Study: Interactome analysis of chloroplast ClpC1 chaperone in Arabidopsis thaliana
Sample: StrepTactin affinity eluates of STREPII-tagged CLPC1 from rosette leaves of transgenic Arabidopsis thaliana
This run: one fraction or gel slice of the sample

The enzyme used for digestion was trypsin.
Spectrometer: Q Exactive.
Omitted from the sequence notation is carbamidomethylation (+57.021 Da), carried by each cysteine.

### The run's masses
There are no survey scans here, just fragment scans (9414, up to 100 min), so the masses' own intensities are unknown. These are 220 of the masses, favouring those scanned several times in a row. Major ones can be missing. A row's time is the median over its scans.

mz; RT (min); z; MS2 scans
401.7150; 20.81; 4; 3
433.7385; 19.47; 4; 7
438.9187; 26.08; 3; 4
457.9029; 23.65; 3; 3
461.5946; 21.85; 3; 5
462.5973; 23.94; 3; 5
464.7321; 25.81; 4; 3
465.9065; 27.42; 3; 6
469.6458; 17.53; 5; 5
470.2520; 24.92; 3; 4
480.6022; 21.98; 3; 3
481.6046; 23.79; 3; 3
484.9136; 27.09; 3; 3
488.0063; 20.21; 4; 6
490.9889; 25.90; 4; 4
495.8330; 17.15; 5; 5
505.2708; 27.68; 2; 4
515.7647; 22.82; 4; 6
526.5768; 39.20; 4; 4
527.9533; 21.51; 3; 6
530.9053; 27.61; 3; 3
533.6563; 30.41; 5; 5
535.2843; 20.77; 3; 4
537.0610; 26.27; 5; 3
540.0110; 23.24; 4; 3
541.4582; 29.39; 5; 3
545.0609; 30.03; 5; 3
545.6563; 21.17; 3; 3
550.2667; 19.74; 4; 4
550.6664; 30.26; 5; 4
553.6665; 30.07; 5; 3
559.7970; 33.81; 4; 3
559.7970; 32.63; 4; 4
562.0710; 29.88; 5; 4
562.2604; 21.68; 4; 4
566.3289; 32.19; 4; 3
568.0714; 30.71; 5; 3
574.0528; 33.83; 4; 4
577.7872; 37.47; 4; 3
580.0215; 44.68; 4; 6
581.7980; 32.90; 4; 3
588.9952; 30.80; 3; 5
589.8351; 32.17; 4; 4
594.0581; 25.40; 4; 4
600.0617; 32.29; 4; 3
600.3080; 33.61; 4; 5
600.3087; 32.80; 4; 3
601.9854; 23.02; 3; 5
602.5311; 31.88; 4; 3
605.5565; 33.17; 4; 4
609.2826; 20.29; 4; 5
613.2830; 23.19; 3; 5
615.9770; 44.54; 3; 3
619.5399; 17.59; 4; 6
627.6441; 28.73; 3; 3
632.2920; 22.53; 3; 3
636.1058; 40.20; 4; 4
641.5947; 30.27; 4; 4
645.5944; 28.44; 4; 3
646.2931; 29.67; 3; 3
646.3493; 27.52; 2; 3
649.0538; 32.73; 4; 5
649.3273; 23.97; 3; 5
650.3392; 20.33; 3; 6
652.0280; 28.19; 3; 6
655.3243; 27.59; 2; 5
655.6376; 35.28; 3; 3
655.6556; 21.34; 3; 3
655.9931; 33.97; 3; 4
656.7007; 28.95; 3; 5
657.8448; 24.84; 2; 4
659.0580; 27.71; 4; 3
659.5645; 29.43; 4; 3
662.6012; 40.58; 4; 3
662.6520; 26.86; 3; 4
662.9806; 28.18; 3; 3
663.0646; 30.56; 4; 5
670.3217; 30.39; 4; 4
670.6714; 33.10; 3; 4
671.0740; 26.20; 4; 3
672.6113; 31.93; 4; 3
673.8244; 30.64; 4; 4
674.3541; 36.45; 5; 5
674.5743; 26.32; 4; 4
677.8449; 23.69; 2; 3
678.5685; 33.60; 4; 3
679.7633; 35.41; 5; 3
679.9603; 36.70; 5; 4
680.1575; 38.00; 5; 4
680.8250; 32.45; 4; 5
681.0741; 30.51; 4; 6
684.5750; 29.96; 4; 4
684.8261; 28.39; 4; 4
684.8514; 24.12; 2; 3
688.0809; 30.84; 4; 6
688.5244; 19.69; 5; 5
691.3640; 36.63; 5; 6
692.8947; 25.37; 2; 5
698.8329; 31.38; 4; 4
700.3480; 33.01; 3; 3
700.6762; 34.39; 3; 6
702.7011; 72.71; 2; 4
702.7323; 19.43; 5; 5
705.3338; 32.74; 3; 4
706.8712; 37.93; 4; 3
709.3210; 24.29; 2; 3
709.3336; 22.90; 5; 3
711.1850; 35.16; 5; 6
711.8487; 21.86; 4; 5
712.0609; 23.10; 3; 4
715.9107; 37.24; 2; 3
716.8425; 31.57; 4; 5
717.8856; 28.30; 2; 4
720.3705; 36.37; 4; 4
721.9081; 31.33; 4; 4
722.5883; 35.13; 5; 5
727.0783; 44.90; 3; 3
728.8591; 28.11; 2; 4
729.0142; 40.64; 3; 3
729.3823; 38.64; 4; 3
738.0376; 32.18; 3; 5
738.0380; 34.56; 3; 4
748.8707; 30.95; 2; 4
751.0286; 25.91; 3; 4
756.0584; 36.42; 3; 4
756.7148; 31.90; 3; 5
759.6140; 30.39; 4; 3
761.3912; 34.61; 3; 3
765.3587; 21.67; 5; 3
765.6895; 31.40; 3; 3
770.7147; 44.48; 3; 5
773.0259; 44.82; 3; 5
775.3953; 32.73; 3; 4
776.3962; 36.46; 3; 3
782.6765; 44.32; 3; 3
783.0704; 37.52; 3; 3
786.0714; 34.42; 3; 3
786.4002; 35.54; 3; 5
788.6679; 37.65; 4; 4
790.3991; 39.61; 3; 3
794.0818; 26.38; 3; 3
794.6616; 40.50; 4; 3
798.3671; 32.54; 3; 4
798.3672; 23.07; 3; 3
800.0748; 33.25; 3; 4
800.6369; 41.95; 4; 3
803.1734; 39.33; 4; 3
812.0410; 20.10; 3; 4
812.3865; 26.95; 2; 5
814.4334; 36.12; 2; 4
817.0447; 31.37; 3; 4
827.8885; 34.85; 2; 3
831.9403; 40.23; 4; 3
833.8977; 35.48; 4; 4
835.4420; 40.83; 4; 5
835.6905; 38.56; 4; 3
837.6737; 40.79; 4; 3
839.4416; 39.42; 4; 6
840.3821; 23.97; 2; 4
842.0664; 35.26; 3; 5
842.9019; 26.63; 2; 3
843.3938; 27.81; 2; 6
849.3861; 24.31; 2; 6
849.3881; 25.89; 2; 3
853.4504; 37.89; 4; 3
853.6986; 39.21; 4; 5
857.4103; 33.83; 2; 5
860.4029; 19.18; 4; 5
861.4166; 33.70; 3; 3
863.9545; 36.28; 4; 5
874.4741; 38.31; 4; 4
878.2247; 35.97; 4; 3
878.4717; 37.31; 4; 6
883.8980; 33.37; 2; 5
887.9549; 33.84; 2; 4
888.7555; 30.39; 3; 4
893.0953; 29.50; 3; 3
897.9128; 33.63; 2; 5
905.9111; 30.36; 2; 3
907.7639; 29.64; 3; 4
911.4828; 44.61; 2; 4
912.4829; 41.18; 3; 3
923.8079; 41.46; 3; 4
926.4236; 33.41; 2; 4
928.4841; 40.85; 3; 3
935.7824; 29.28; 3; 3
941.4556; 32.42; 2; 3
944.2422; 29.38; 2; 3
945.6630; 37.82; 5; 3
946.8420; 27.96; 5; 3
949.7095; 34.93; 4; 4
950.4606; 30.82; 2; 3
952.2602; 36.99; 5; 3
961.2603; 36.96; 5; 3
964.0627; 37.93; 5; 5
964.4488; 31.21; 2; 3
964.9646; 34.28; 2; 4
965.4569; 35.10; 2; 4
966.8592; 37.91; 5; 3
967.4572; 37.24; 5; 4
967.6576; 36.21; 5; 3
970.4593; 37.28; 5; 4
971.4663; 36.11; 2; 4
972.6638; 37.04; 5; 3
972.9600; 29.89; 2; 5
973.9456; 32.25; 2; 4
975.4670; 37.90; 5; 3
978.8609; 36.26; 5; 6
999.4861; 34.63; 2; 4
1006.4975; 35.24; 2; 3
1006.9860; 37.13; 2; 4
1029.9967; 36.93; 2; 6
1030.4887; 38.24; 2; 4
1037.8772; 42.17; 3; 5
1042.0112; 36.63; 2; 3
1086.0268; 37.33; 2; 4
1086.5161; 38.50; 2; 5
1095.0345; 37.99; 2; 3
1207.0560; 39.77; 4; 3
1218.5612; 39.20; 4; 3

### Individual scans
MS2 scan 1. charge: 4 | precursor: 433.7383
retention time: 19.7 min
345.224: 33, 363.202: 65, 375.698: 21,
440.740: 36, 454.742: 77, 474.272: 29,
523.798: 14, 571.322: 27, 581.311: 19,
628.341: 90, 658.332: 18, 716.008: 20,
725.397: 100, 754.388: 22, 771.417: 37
Match: KYHASAIHVPGPEVAR
Posterior probability: 99%
Peak assignments:
345.224	y3+
363.202	y7++
454.742	b8++
474.272	y4+
571.322	y5+
581.311	b11++
628.341	y6+
658.332	b6+
725.397	y7+
754.388	b7-NH3+
771.417	b7+

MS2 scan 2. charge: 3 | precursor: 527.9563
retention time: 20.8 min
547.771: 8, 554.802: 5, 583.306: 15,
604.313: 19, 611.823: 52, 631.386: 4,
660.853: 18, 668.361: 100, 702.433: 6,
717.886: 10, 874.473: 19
Match: FVIGGPHGDAGLTGRK
Posterior probability: 99%
Peak assignments:
554.802	y11++
583.306	y12++
611.823	b13++
631.386	y6+
668.361	y14++
702.433	y7+
717.886	y15++
874.473	y9+

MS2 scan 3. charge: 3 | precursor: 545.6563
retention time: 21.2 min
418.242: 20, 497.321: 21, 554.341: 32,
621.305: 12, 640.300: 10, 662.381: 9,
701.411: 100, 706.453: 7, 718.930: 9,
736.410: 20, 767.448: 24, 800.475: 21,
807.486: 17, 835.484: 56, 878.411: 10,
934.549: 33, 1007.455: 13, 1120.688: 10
Match: TPLRPGGGVVFGPRPK
Posterior probability: 99%
Peak assignments:
418.242	b9++
497.321	y4+
554.341	y5+
662.381	y13++
701.411	y6+
718.930	y14++
736.410	b8+
767.448	y15++
800.475	y7+
807.486	a9+
835.484	b9+
934.549	b10+

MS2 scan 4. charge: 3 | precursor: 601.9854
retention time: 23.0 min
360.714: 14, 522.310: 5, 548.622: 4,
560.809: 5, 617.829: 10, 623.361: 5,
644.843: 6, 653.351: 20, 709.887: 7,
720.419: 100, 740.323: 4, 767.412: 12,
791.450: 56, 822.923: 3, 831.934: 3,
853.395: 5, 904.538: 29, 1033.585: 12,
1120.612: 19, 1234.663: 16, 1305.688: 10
Match: AAQDIANSELAPTHPIR
Posterior probability: 99%
Peak assignments:
360.714	y6++
522.310	y4+
560.809	y10++
617.829	y11++
623.361	y5+
644.843	y12-NH3++
653.351	y12++
709.887	y13++
720.419	y6+
767.412	y14++
791.450	y7+
822.923	y15-NH3++
904.538	y8+
1033.585	y9+
1120.612	y10+
1234.663	y11+
1305.688	y12+

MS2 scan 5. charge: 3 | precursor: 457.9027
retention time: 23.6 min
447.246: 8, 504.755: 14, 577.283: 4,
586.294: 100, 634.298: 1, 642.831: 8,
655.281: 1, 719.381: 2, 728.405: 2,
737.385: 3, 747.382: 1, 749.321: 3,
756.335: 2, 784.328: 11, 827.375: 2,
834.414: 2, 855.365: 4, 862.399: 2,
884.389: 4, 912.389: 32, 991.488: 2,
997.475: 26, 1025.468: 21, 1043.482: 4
Match: SLYDRYGEAGLK
Posterior probability: 90%
Peak assignments:
447.246	y8++
504.755	y9++
577.283	y10-H2O++
586.294	y10++
642.831	y11++
719.381	y7-H2O+
737.385	y7+
991.488	y9-NH3+

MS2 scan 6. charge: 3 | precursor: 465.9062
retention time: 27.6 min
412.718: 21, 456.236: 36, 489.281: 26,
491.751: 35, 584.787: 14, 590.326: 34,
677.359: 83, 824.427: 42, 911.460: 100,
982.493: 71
Match: LNWASFSTGEKR
Posterior probability: 70%
Lower-ranked matches: INWASFSTGEKR [30%]
Leucine and isoleucine cannot be told apart here.
Peak assignments for the leading candidate:
412.718	y7++
456.236	y8++
489.281	y4+
491.751	y9++
584.787	y10++
590.326	y5+
677.359	y6+
824.427	y7+
911.460	y8+
982.493	y9+

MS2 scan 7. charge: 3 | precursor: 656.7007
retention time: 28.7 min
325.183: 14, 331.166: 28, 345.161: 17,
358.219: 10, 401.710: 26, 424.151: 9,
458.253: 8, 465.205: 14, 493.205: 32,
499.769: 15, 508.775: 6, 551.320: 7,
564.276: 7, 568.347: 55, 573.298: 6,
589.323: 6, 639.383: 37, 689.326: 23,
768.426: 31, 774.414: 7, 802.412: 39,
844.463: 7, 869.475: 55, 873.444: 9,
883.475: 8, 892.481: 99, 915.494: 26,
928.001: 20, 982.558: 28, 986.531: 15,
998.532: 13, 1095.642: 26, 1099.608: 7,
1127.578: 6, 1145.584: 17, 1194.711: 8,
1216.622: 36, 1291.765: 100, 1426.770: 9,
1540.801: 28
Match: IAPEEHPVLLTEAPLNPK
Posterior probability: 99%
Peak assignments:
493.205	int. PEEH
551.320	y5-NH3+
568.347	y5+
639.383	y6+
689.326	int. PEEHPV
768.426	y7+
869.475	y8+
873.444	b8+
883.475	y16-H2O++
892.481	y16++
928.001	y17++
982.558	y9+
986.531	b9+
1095.642	y10+
1099.608	b10+
1194.711	y11+
1291.765	y12+

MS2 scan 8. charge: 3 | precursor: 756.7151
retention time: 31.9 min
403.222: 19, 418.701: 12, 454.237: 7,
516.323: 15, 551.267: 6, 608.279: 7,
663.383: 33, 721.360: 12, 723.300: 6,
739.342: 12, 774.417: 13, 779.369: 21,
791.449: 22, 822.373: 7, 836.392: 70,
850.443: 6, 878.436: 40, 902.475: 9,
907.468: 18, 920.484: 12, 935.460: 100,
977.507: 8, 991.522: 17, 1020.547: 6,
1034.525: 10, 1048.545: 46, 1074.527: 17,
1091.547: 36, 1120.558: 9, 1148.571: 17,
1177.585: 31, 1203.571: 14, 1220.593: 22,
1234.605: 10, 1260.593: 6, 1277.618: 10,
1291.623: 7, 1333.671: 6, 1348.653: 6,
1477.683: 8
Match: LHHLHHCRENQCTSVLVK
Posterior probability: 35%
Lower-ranked matches: DHQASLHTKCVLGDLSSLMR [20%]; another sequence or form [45%]
The evidence is split between these peptides.
Peak assignments for the leading candidate:
935.460	b7+
1048.545	y9+
1074.527	b8-NH3+
1091.547	b8+
1177.585	y10+
1203.571	b9-NH3+
1220.593	b9+
1333.671	y11+

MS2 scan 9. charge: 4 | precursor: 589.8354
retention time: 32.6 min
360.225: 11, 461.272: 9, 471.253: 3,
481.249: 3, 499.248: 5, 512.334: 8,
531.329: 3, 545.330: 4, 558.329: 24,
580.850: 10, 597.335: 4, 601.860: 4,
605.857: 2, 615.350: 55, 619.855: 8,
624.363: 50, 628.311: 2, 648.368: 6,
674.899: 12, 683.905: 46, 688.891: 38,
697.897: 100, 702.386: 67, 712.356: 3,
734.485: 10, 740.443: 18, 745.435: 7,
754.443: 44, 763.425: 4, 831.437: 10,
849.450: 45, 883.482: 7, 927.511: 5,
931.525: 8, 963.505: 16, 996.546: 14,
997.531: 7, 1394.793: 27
Match: VGLKNPNRPIASFIFSGPTGVGK
Posterior probability: 90%
Peak assignments:
360.225	y4+
461.272	y5+
545.330	b10++
558.329	y6+
580.850	b11++
597.335	y7-H2O+
615.350	y7+
624.363	b12++
688.891	b13-H2O++
697.897	b13++
702.386	y8+
745.435	b14-H2O++
754.443	b14++
831.437	y9-H2O+
849.450	y9+
1394.793	b13+

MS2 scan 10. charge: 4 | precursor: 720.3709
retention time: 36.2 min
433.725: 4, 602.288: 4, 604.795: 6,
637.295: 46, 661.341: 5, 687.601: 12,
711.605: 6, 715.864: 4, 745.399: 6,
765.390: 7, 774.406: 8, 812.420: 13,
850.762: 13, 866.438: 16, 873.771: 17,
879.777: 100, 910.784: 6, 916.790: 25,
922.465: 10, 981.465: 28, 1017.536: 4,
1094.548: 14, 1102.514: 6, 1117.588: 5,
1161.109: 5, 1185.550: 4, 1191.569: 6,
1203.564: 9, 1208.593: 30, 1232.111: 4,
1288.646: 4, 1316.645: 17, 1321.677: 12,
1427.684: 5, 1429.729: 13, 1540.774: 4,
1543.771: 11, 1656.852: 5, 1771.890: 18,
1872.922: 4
Match: LQSDNSTVNRVETLLNLDTKPYSDR
Posterior probability: 99%
Peak assignments:
433.725	y7++
604.795	y10++
637.295	y5+
661.341	y11++
715.864	precursor-H2O++++
745.399	y19+++
765.390	y6+
774.406	y20+++
812.420	y21+++
850.762	y22+++
866.438	y7+
879.777	y23+++
922.465	y24+++
981.465	y8+
1017.536	y17++
1094.548	y9+
1117.588	y19++
1161.109	y20++
1191.569	y10-NH3+
1208.593	y10+
1321.677	y11+
1427.684	b13-NH3+
1540.774	b14-NH3+

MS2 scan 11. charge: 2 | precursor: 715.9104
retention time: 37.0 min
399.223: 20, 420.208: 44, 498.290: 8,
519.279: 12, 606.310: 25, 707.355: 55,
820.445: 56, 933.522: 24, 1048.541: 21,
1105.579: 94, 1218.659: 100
Match: LVLGDIITSVN[Deamidated]GTK
Posterior probability: 95%
Peak assignments:
399.223	int. LGDI
420.208	y4+
498.290	b5+
519.279	y5+
606.310	y6+
707.355	y7+
820.445	y8+
933.522	y9+
1048.541	y10+
1105.579	y11+
1218.659	y12+

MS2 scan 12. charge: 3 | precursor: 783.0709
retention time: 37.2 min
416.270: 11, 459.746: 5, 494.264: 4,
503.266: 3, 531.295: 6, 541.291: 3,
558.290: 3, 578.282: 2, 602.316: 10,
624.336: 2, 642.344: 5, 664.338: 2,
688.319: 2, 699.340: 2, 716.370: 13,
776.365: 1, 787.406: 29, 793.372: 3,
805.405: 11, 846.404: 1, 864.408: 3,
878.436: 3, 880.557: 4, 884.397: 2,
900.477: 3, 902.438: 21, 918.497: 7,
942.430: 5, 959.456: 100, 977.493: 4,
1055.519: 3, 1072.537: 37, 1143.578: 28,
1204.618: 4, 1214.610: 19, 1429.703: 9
Match: VQLAETYLSQAALGDANADAIGR
Posterior probability: 99%
Peak assignments:
531.295	y5+
541.291	b5+
624.336	b6-H2O+
642.344	b6+
699.340	y7-NH3+
716.370	y7+
787.406	y8+
805.405	b7+
900.477	b8-H2O+
902.438	y9+
918.497	b8+
942.430	y10-NH3+
959.456	y10+
1055.519	y11-NH3+
1072.537	y11+
1143.578	y12+
1204.618	b11+
1214.610	y13+
1429.703	y15+

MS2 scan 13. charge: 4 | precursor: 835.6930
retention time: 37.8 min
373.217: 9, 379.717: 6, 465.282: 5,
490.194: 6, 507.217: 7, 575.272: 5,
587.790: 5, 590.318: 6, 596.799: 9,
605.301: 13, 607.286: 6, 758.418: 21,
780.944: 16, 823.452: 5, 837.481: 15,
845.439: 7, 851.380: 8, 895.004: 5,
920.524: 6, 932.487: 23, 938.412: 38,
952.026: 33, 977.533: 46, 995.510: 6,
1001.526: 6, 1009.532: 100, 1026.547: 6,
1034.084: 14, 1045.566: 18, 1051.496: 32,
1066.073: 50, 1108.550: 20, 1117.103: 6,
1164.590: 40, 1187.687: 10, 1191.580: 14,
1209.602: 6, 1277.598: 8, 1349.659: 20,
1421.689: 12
Match: IITHPNFNGNTLDNDIM[Oxidation]LIK[Methyl]LSSPATLNSR
Posterior probability: 90%
Peak assignments:
379.717	y7++
465.282	b4+
490.194	int. NDIM[Oxidation]
590.318	y5+
596.799	b11-NH3++
605.301	b11++
758.418	y7+
780.944	y14++
823.452	b7+
837.481	y15++
845.439	y8+
895.004	y16++
932.487	y9+
952.026	y17++
977.533	y18-CH4SO++
1009.532	y18++
1034.084	y19-CH4SO++
1045.566	y10+
1066.073	y19++
1108.550	b10+
1187.687	y11+
1191.580	b11-H2O+
1209.602	b11+

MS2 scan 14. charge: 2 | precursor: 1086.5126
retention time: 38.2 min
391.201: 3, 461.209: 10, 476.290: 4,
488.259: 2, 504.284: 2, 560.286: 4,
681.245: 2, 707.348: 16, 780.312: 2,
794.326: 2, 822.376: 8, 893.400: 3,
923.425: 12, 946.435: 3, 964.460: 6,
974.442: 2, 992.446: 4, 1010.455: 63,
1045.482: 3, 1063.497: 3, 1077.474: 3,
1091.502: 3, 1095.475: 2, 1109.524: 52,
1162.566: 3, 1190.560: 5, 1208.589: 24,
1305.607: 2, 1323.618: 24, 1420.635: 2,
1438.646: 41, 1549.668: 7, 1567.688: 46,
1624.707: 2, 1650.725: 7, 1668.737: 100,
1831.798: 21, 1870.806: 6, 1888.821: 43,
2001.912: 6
Match: GILGYTEDDVVSTDFVGDNR
Posterior probability: 99%
Peak assignments:
461.209	y4+
476.290	a5+
504.284	b5+
707.348	y6+
822.376	y7+
923.425	y8+
992.446	y9-H2O+
1010.455	y9+
1045.482	b10-H2O+
1063.497	b10+
1109.524	y10+
1162.566	b11+
1208.589	y11+
1305.607	y12-H2O+
1323.618	y12+
1420.635	y13-H2O+
1438.646	y13+
1549.668	y14-H2O+
1567.688	y14+
1650.725	y15-H2O+
1668.737	y15+
1831.798	y16+
1870.806	y17-H2O+
1888.821	y17+
2001.912	y18+

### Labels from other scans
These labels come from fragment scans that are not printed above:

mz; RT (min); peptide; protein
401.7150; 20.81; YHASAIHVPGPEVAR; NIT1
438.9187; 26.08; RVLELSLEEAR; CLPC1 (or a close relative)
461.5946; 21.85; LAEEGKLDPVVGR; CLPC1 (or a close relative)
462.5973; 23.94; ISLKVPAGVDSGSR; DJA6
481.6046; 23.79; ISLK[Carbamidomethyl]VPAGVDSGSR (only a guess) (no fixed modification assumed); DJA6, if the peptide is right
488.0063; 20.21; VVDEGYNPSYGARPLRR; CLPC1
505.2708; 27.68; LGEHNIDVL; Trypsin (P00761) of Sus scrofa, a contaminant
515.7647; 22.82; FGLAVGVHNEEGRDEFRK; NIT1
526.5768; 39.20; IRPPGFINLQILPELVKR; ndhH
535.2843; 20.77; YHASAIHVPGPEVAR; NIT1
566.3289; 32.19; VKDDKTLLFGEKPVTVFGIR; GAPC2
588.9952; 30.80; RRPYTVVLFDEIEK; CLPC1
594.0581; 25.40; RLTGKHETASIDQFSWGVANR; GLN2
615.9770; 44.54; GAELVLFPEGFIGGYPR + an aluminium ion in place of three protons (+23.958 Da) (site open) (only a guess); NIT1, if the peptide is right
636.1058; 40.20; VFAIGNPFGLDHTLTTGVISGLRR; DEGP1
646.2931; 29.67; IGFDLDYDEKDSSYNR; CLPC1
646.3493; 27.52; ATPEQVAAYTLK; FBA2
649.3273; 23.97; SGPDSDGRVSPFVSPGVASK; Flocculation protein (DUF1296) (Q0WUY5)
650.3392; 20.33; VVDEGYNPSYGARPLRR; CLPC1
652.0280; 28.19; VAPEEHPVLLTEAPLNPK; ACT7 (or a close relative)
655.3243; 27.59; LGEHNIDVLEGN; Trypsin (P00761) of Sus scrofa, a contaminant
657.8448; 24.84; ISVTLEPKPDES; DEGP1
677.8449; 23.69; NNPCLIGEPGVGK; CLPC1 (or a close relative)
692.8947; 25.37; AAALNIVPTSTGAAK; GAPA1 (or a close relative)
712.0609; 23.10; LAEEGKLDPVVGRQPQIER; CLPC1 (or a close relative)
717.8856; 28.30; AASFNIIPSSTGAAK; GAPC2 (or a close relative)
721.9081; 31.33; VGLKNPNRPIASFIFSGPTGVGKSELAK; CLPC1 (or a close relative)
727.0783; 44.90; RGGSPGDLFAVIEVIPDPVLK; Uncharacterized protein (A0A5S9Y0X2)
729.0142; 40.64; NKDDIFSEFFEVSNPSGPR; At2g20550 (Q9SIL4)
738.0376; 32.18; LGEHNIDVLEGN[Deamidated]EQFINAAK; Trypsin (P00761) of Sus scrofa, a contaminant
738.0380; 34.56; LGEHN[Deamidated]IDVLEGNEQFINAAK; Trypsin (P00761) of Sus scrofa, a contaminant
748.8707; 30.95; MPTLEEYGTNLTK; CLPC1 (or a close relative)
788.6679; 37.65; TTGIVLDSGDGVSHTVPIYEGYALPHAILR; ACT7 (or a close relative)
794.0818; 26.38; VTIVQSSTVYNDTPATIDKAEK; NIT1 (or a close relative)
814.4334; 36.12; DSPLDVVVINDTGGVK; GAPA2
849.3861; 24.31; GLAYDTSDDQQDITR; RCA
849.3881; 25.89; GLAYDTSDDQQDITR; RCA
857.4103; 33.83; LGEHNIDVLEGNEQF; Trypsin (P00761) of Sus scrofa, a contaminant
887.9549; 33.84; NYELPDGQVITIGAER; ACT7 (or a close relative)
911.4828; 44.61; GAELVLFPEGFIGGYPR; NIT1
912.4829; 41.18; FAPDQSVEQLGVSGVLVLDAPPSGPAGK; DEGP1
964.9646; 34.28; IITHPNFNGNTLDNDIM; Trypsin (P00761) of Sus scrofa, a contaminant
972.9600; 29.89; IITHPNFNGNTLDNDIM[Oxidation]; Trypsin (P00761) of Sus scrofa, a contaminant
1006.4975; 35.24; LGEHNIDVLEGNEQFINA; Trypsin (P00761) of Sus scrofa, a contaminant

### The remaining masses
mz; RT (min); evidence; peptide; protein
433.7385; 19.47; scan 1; KYHASAIHVPGPEVAR; NIT1
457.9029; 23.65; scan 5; SLYDRYGEAGLK; DJA6
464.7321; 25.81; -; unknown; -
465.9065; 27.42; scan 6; LNWASFSTGEKR (I or L uncertain); RBP47A (or a close relative)
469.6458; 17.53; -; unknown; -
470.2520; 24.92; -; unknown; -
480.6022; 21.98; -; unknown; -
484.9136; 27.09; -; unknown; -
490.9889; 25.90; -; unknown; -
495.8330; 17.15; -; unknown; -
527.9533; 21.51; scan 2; FVIGGPHGDAGLTGRK; METK4 (or a close relative)
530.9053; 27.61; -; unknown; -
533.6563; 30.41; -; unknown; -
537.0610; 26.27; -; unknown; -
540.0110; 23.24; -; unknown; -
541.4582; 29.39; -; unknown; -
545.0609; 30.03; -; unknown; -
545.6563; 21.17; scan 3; TPLRPGGGVVFGPRPK; RPL4
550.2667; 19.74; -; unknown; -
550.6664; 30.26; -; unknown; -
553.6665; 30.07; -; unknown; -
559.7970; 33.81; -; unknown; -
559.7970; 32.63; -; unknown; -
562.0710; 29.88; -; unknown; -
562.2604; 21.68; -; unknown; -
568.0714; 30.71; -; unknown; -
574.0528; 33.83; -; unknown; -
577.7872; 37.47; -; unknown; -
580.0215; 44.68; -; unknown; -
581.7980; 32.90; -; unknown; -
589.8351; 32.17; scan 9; VGLKNPNRPIASFIFSGPTGVGK; CLPC1 (or a close relative)
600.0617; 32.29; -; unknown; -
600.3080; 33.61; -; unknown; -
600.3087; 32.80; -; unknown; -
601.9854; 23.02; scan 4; AAQDIANSELAPTHPIR; GRF1
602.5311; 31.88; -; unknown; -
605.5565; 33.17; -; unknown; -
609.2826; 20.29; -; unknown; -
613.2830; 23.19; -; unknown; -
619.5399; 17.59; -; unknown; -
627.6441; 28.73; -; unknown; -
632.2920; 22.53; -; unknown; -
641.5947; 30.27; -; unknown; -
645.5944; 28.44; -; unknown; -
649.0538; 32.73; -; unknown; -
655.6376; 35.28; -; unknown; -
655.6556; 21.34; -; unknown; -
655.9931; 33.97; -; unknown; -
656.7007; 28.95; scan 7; IAPEEHPVLLTEAPLNPK; ACT8 (or a close relative)
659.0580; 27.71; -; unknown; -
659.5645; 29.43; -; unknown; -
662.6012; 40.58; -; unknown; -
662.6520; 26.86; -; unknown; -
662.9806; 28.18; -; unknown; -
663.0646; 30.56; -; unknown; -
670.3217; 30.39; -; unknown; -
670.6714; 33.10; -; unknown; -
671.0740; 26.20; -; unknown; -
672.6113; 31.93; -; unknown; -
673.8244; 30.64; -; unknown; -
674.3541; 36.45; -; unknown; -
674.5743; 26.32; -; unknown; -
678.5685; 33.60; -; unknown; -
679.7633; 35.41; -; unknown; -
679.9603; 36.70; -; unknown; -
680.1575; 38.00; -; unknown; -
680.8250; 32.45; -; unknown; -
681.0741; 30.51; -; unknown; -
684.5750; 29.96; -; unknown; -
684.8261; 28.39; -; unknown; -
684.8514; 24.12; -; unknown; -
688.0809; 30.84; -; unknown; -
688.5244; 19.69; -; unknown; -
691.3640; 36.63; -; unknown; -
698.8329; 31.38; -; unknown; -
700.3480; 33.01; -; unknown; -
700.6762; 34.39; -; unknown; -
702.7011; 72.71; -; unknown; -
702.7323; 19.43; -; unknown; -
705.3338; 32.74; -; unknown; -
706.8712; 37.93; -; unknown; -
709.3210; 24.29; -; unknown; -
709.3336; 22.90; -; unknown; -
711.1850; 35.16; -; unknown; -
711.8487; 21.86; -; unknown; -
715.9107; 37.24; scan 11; LVLGDIITSVN[Deamidated]GTK; DEGP1
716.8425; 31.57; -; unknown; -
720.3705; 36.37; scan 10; LQSDNSTVNRVETLLNLDTKPYSDR; GLN2
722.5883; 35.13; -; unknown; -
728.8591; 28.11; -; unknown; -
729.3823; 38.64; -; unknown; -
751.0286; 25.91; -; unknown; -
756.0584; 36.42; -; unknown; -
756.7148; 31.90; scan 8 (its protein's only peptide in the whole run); LHHLHHCRENQCTSVLVK (only a guess); hypothetical protein (A0A7G2EU65), if the peptide is right (rests on one peptide)
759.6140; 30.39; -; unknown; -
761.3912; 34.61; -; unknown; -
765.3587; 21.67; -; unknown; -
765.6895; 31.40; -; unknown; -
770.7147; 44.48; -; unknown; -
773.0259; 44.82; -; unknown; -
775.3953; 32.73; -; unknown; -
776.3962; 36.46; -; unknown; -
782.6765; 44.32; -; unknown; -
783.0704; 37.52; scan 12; VQLAETYLSQAALGDANADAIGR; RCA
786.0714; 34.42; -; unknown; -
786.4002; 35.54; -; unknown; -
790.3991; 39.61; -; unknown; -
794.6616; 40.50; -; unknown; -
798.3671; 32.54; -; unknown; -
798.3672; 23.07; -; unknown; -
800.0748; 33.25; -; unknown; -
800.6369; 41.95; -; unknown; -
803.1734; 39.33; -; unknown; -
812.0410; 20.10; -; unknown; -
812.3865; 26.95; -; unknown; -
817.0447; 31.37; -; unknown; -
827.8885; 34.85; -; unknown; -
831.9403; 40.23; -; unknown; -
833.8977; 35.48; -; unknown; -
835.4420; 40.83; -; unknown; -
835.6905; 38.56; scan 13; IITHPNFNGNTLDNDIM[Oxidation]LIK[Methyl]LSSPATLNSR; Trypsin (P00761) of Sus scrofa, a contaminant
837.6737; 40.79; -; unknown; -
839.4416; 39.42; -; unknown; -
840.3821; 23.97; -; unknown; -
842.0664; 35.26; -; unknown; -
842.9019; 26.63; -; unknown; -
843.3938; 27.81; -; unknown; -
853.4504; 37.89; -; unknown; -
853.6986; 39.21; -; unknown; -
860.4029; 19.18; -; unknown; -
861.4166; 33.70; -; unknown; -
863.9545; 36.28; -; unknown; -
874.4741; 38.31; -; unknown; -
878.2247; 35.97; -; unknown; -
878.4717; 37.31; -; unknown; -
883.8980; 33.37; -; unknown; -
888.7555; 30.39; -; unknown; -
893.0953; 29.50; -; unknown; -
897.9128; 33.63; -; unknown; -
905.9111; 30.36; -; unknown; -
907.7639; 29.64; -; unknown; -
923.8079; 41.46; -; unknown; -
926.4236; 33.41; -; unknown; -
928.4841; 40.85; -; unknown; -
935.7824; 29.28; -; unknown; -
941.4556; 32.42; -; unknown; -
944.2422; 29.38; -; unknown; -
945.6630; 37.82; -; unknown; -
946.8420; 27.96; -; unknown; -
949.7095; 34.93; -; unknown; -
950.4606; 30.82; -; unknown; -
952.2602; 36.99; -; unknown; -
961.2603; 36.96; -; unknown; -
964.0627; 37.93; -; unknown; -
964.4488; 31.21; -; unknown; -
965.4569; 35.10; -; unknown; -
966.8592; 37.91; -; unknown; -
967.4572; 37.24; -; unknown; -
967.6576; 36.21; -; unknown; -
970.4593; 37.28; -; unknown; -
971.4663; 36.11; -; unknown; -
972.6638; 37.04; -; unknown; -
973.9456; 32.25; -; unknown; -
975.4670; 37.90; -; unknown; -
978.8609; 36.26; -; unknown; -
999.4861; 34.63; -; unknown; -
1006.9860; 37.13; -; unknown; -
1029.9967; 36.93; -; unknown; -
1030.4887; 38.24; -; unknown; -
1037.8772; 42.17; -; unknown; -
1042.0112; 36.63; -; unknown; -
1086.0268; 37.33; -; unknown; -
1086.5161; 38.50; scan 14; GILGYTEDDVVSTDFVGDNR; GAPC2 (or a close relative)
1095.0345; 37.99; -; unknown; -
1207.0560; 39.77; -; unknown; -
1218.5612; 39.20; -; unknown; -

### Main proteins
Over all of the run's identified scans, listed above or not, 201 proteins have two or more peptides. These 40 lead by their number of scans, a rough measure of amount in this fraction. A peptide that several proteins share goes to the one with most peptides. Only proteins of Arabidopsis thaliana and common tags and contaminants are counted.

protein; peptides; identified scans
Chaperone protein ClpC1, chloroplastic (CLPC1, Q9FI56); 61; 265
Trypsin (P00761, Sus scrofa), a common contaminant; 27; 165
Ribulose bisphosphate carboxylase/oxygenase activase, chloroplastic (RCA, P10896); 24; 65
Nitrilase 1 (NIT1, P32961); 17; 60
Actin-7 (ACT7, P53492); 15; 42
Glyceraldehyde-3-phosphate dehydrogenase GAPA1, chloroplastic (GAPA1, P25856); 16; 40
ATP synthase subunit alpha, chloroplastic (atpA, P56757); 18; 37
Elongation factor Tu, chloroplastic (TUFA, P17745); 17; 36
Protease Do-like 1, chloroplastic (DEGP1, O22609); 15; 35
Polyadenylate-binding protein RBP47A (RBP47A, F4I3B3); 9; 35
Chaperone protein dnaJ A6, chloroplastic (DJA6, Q9SJZ7); 16; 34
Glyceraldehyde-3-phosphate dehydrogenase GAPC2, cytosolic (GAPC2, Q9FX54); 14; 32
Glutamine synthetase, chloroplastic/mitochondrial (GLN2, Q43127); 13; 31
At2g20550 (At2g20550, Q9SIL4); 12; 26
At1g63610 (F24D7.19, Q9CAC8); 12; 24
Elongation factor Tu, mitochondrial (TUFA, Q9ZT91); 11; 24
Glyceraldehyde-3-phosphate dehydrogenase GAPB, chloroplastic (GAPB, P25857); 14; 23
Elongation factor 1-alpha 1 (A1, P0DH99); 9; 20
Probable inactive shikimate kinase like 2, chloroplastic (SKL2, O82290); 12; 19
Phosphoglycerate kinase 1, chloroplastic (PGK1, Q9LD57); 12; 19
S-adenosylmethionine synthase 4 (METK4, Q9LUT2); 12; 18
NAD(P)H-quinone oxidoreductase subunit H, chloroplastic (ndhH, P56753); 11; 18
Keratin, type II cytoskeletal 1 (KRT1, P04264, Homo sapiens), a common contaminant; 13; 17
Uncharacterized protein (C24_LOCUS20762, A0A5S9Y0X2); 10; 17
Actin-8 (ACT8, Q96293) (or a close relative); 6; 17
F14M2.10 protein (F14M2.10, Q9LQ30); 7; 16
Tubulin alpha-2 chain (TUBA2, B9DGT7); 9; 15
Flocculation protein (DUF1296) (At3g07660, Q0WUY5); 7; 15
Leucine-rich repeat (LRR) family protein (At3g20820, Q9LT39); 9; 14
Tubulin beta-4 chain (TUBB4, P24636); 8; 14
5-methyltetrahydropteroyltriglutamate--homocysteine methyltransferase 1 (MS1, O50008); 10; 13
GDSL esterase/lipase ESM1 (ESM1, Q9LJG3); 8; 13
Protein ASPARTIC PROTEASE IN GUARD CELL 1 (ASPG1, Q9LS40); 7; 13
14-3-3-like protein GF14 chi (GRF1, P42643); 6; 13
Ferredoxin--NADP reductase, leaf isozyme 1, chloroplastic (LFNR1, Q9FKW6); 10; 12
Small ribosomal subunit protein bS1c (RPS1, Q93VC7); 8; 11
Glyceraldehyde-3-phosphate dehydrogenase GAPA2, chloroplastic (GAPA2, Q9LPW0); 8; 11
Ribulose bisphosphate carboxylase large chain (rbcL, O03042); 8; 10
Keratin, type II cytoskeletal 2 epidermal (KRT2, P35908, Homo sapiens), a common contaminant; 8; 10
Fructose-bisphosphate aldolase 8, cytosolic (FBA8, Q9LF98); 7; 10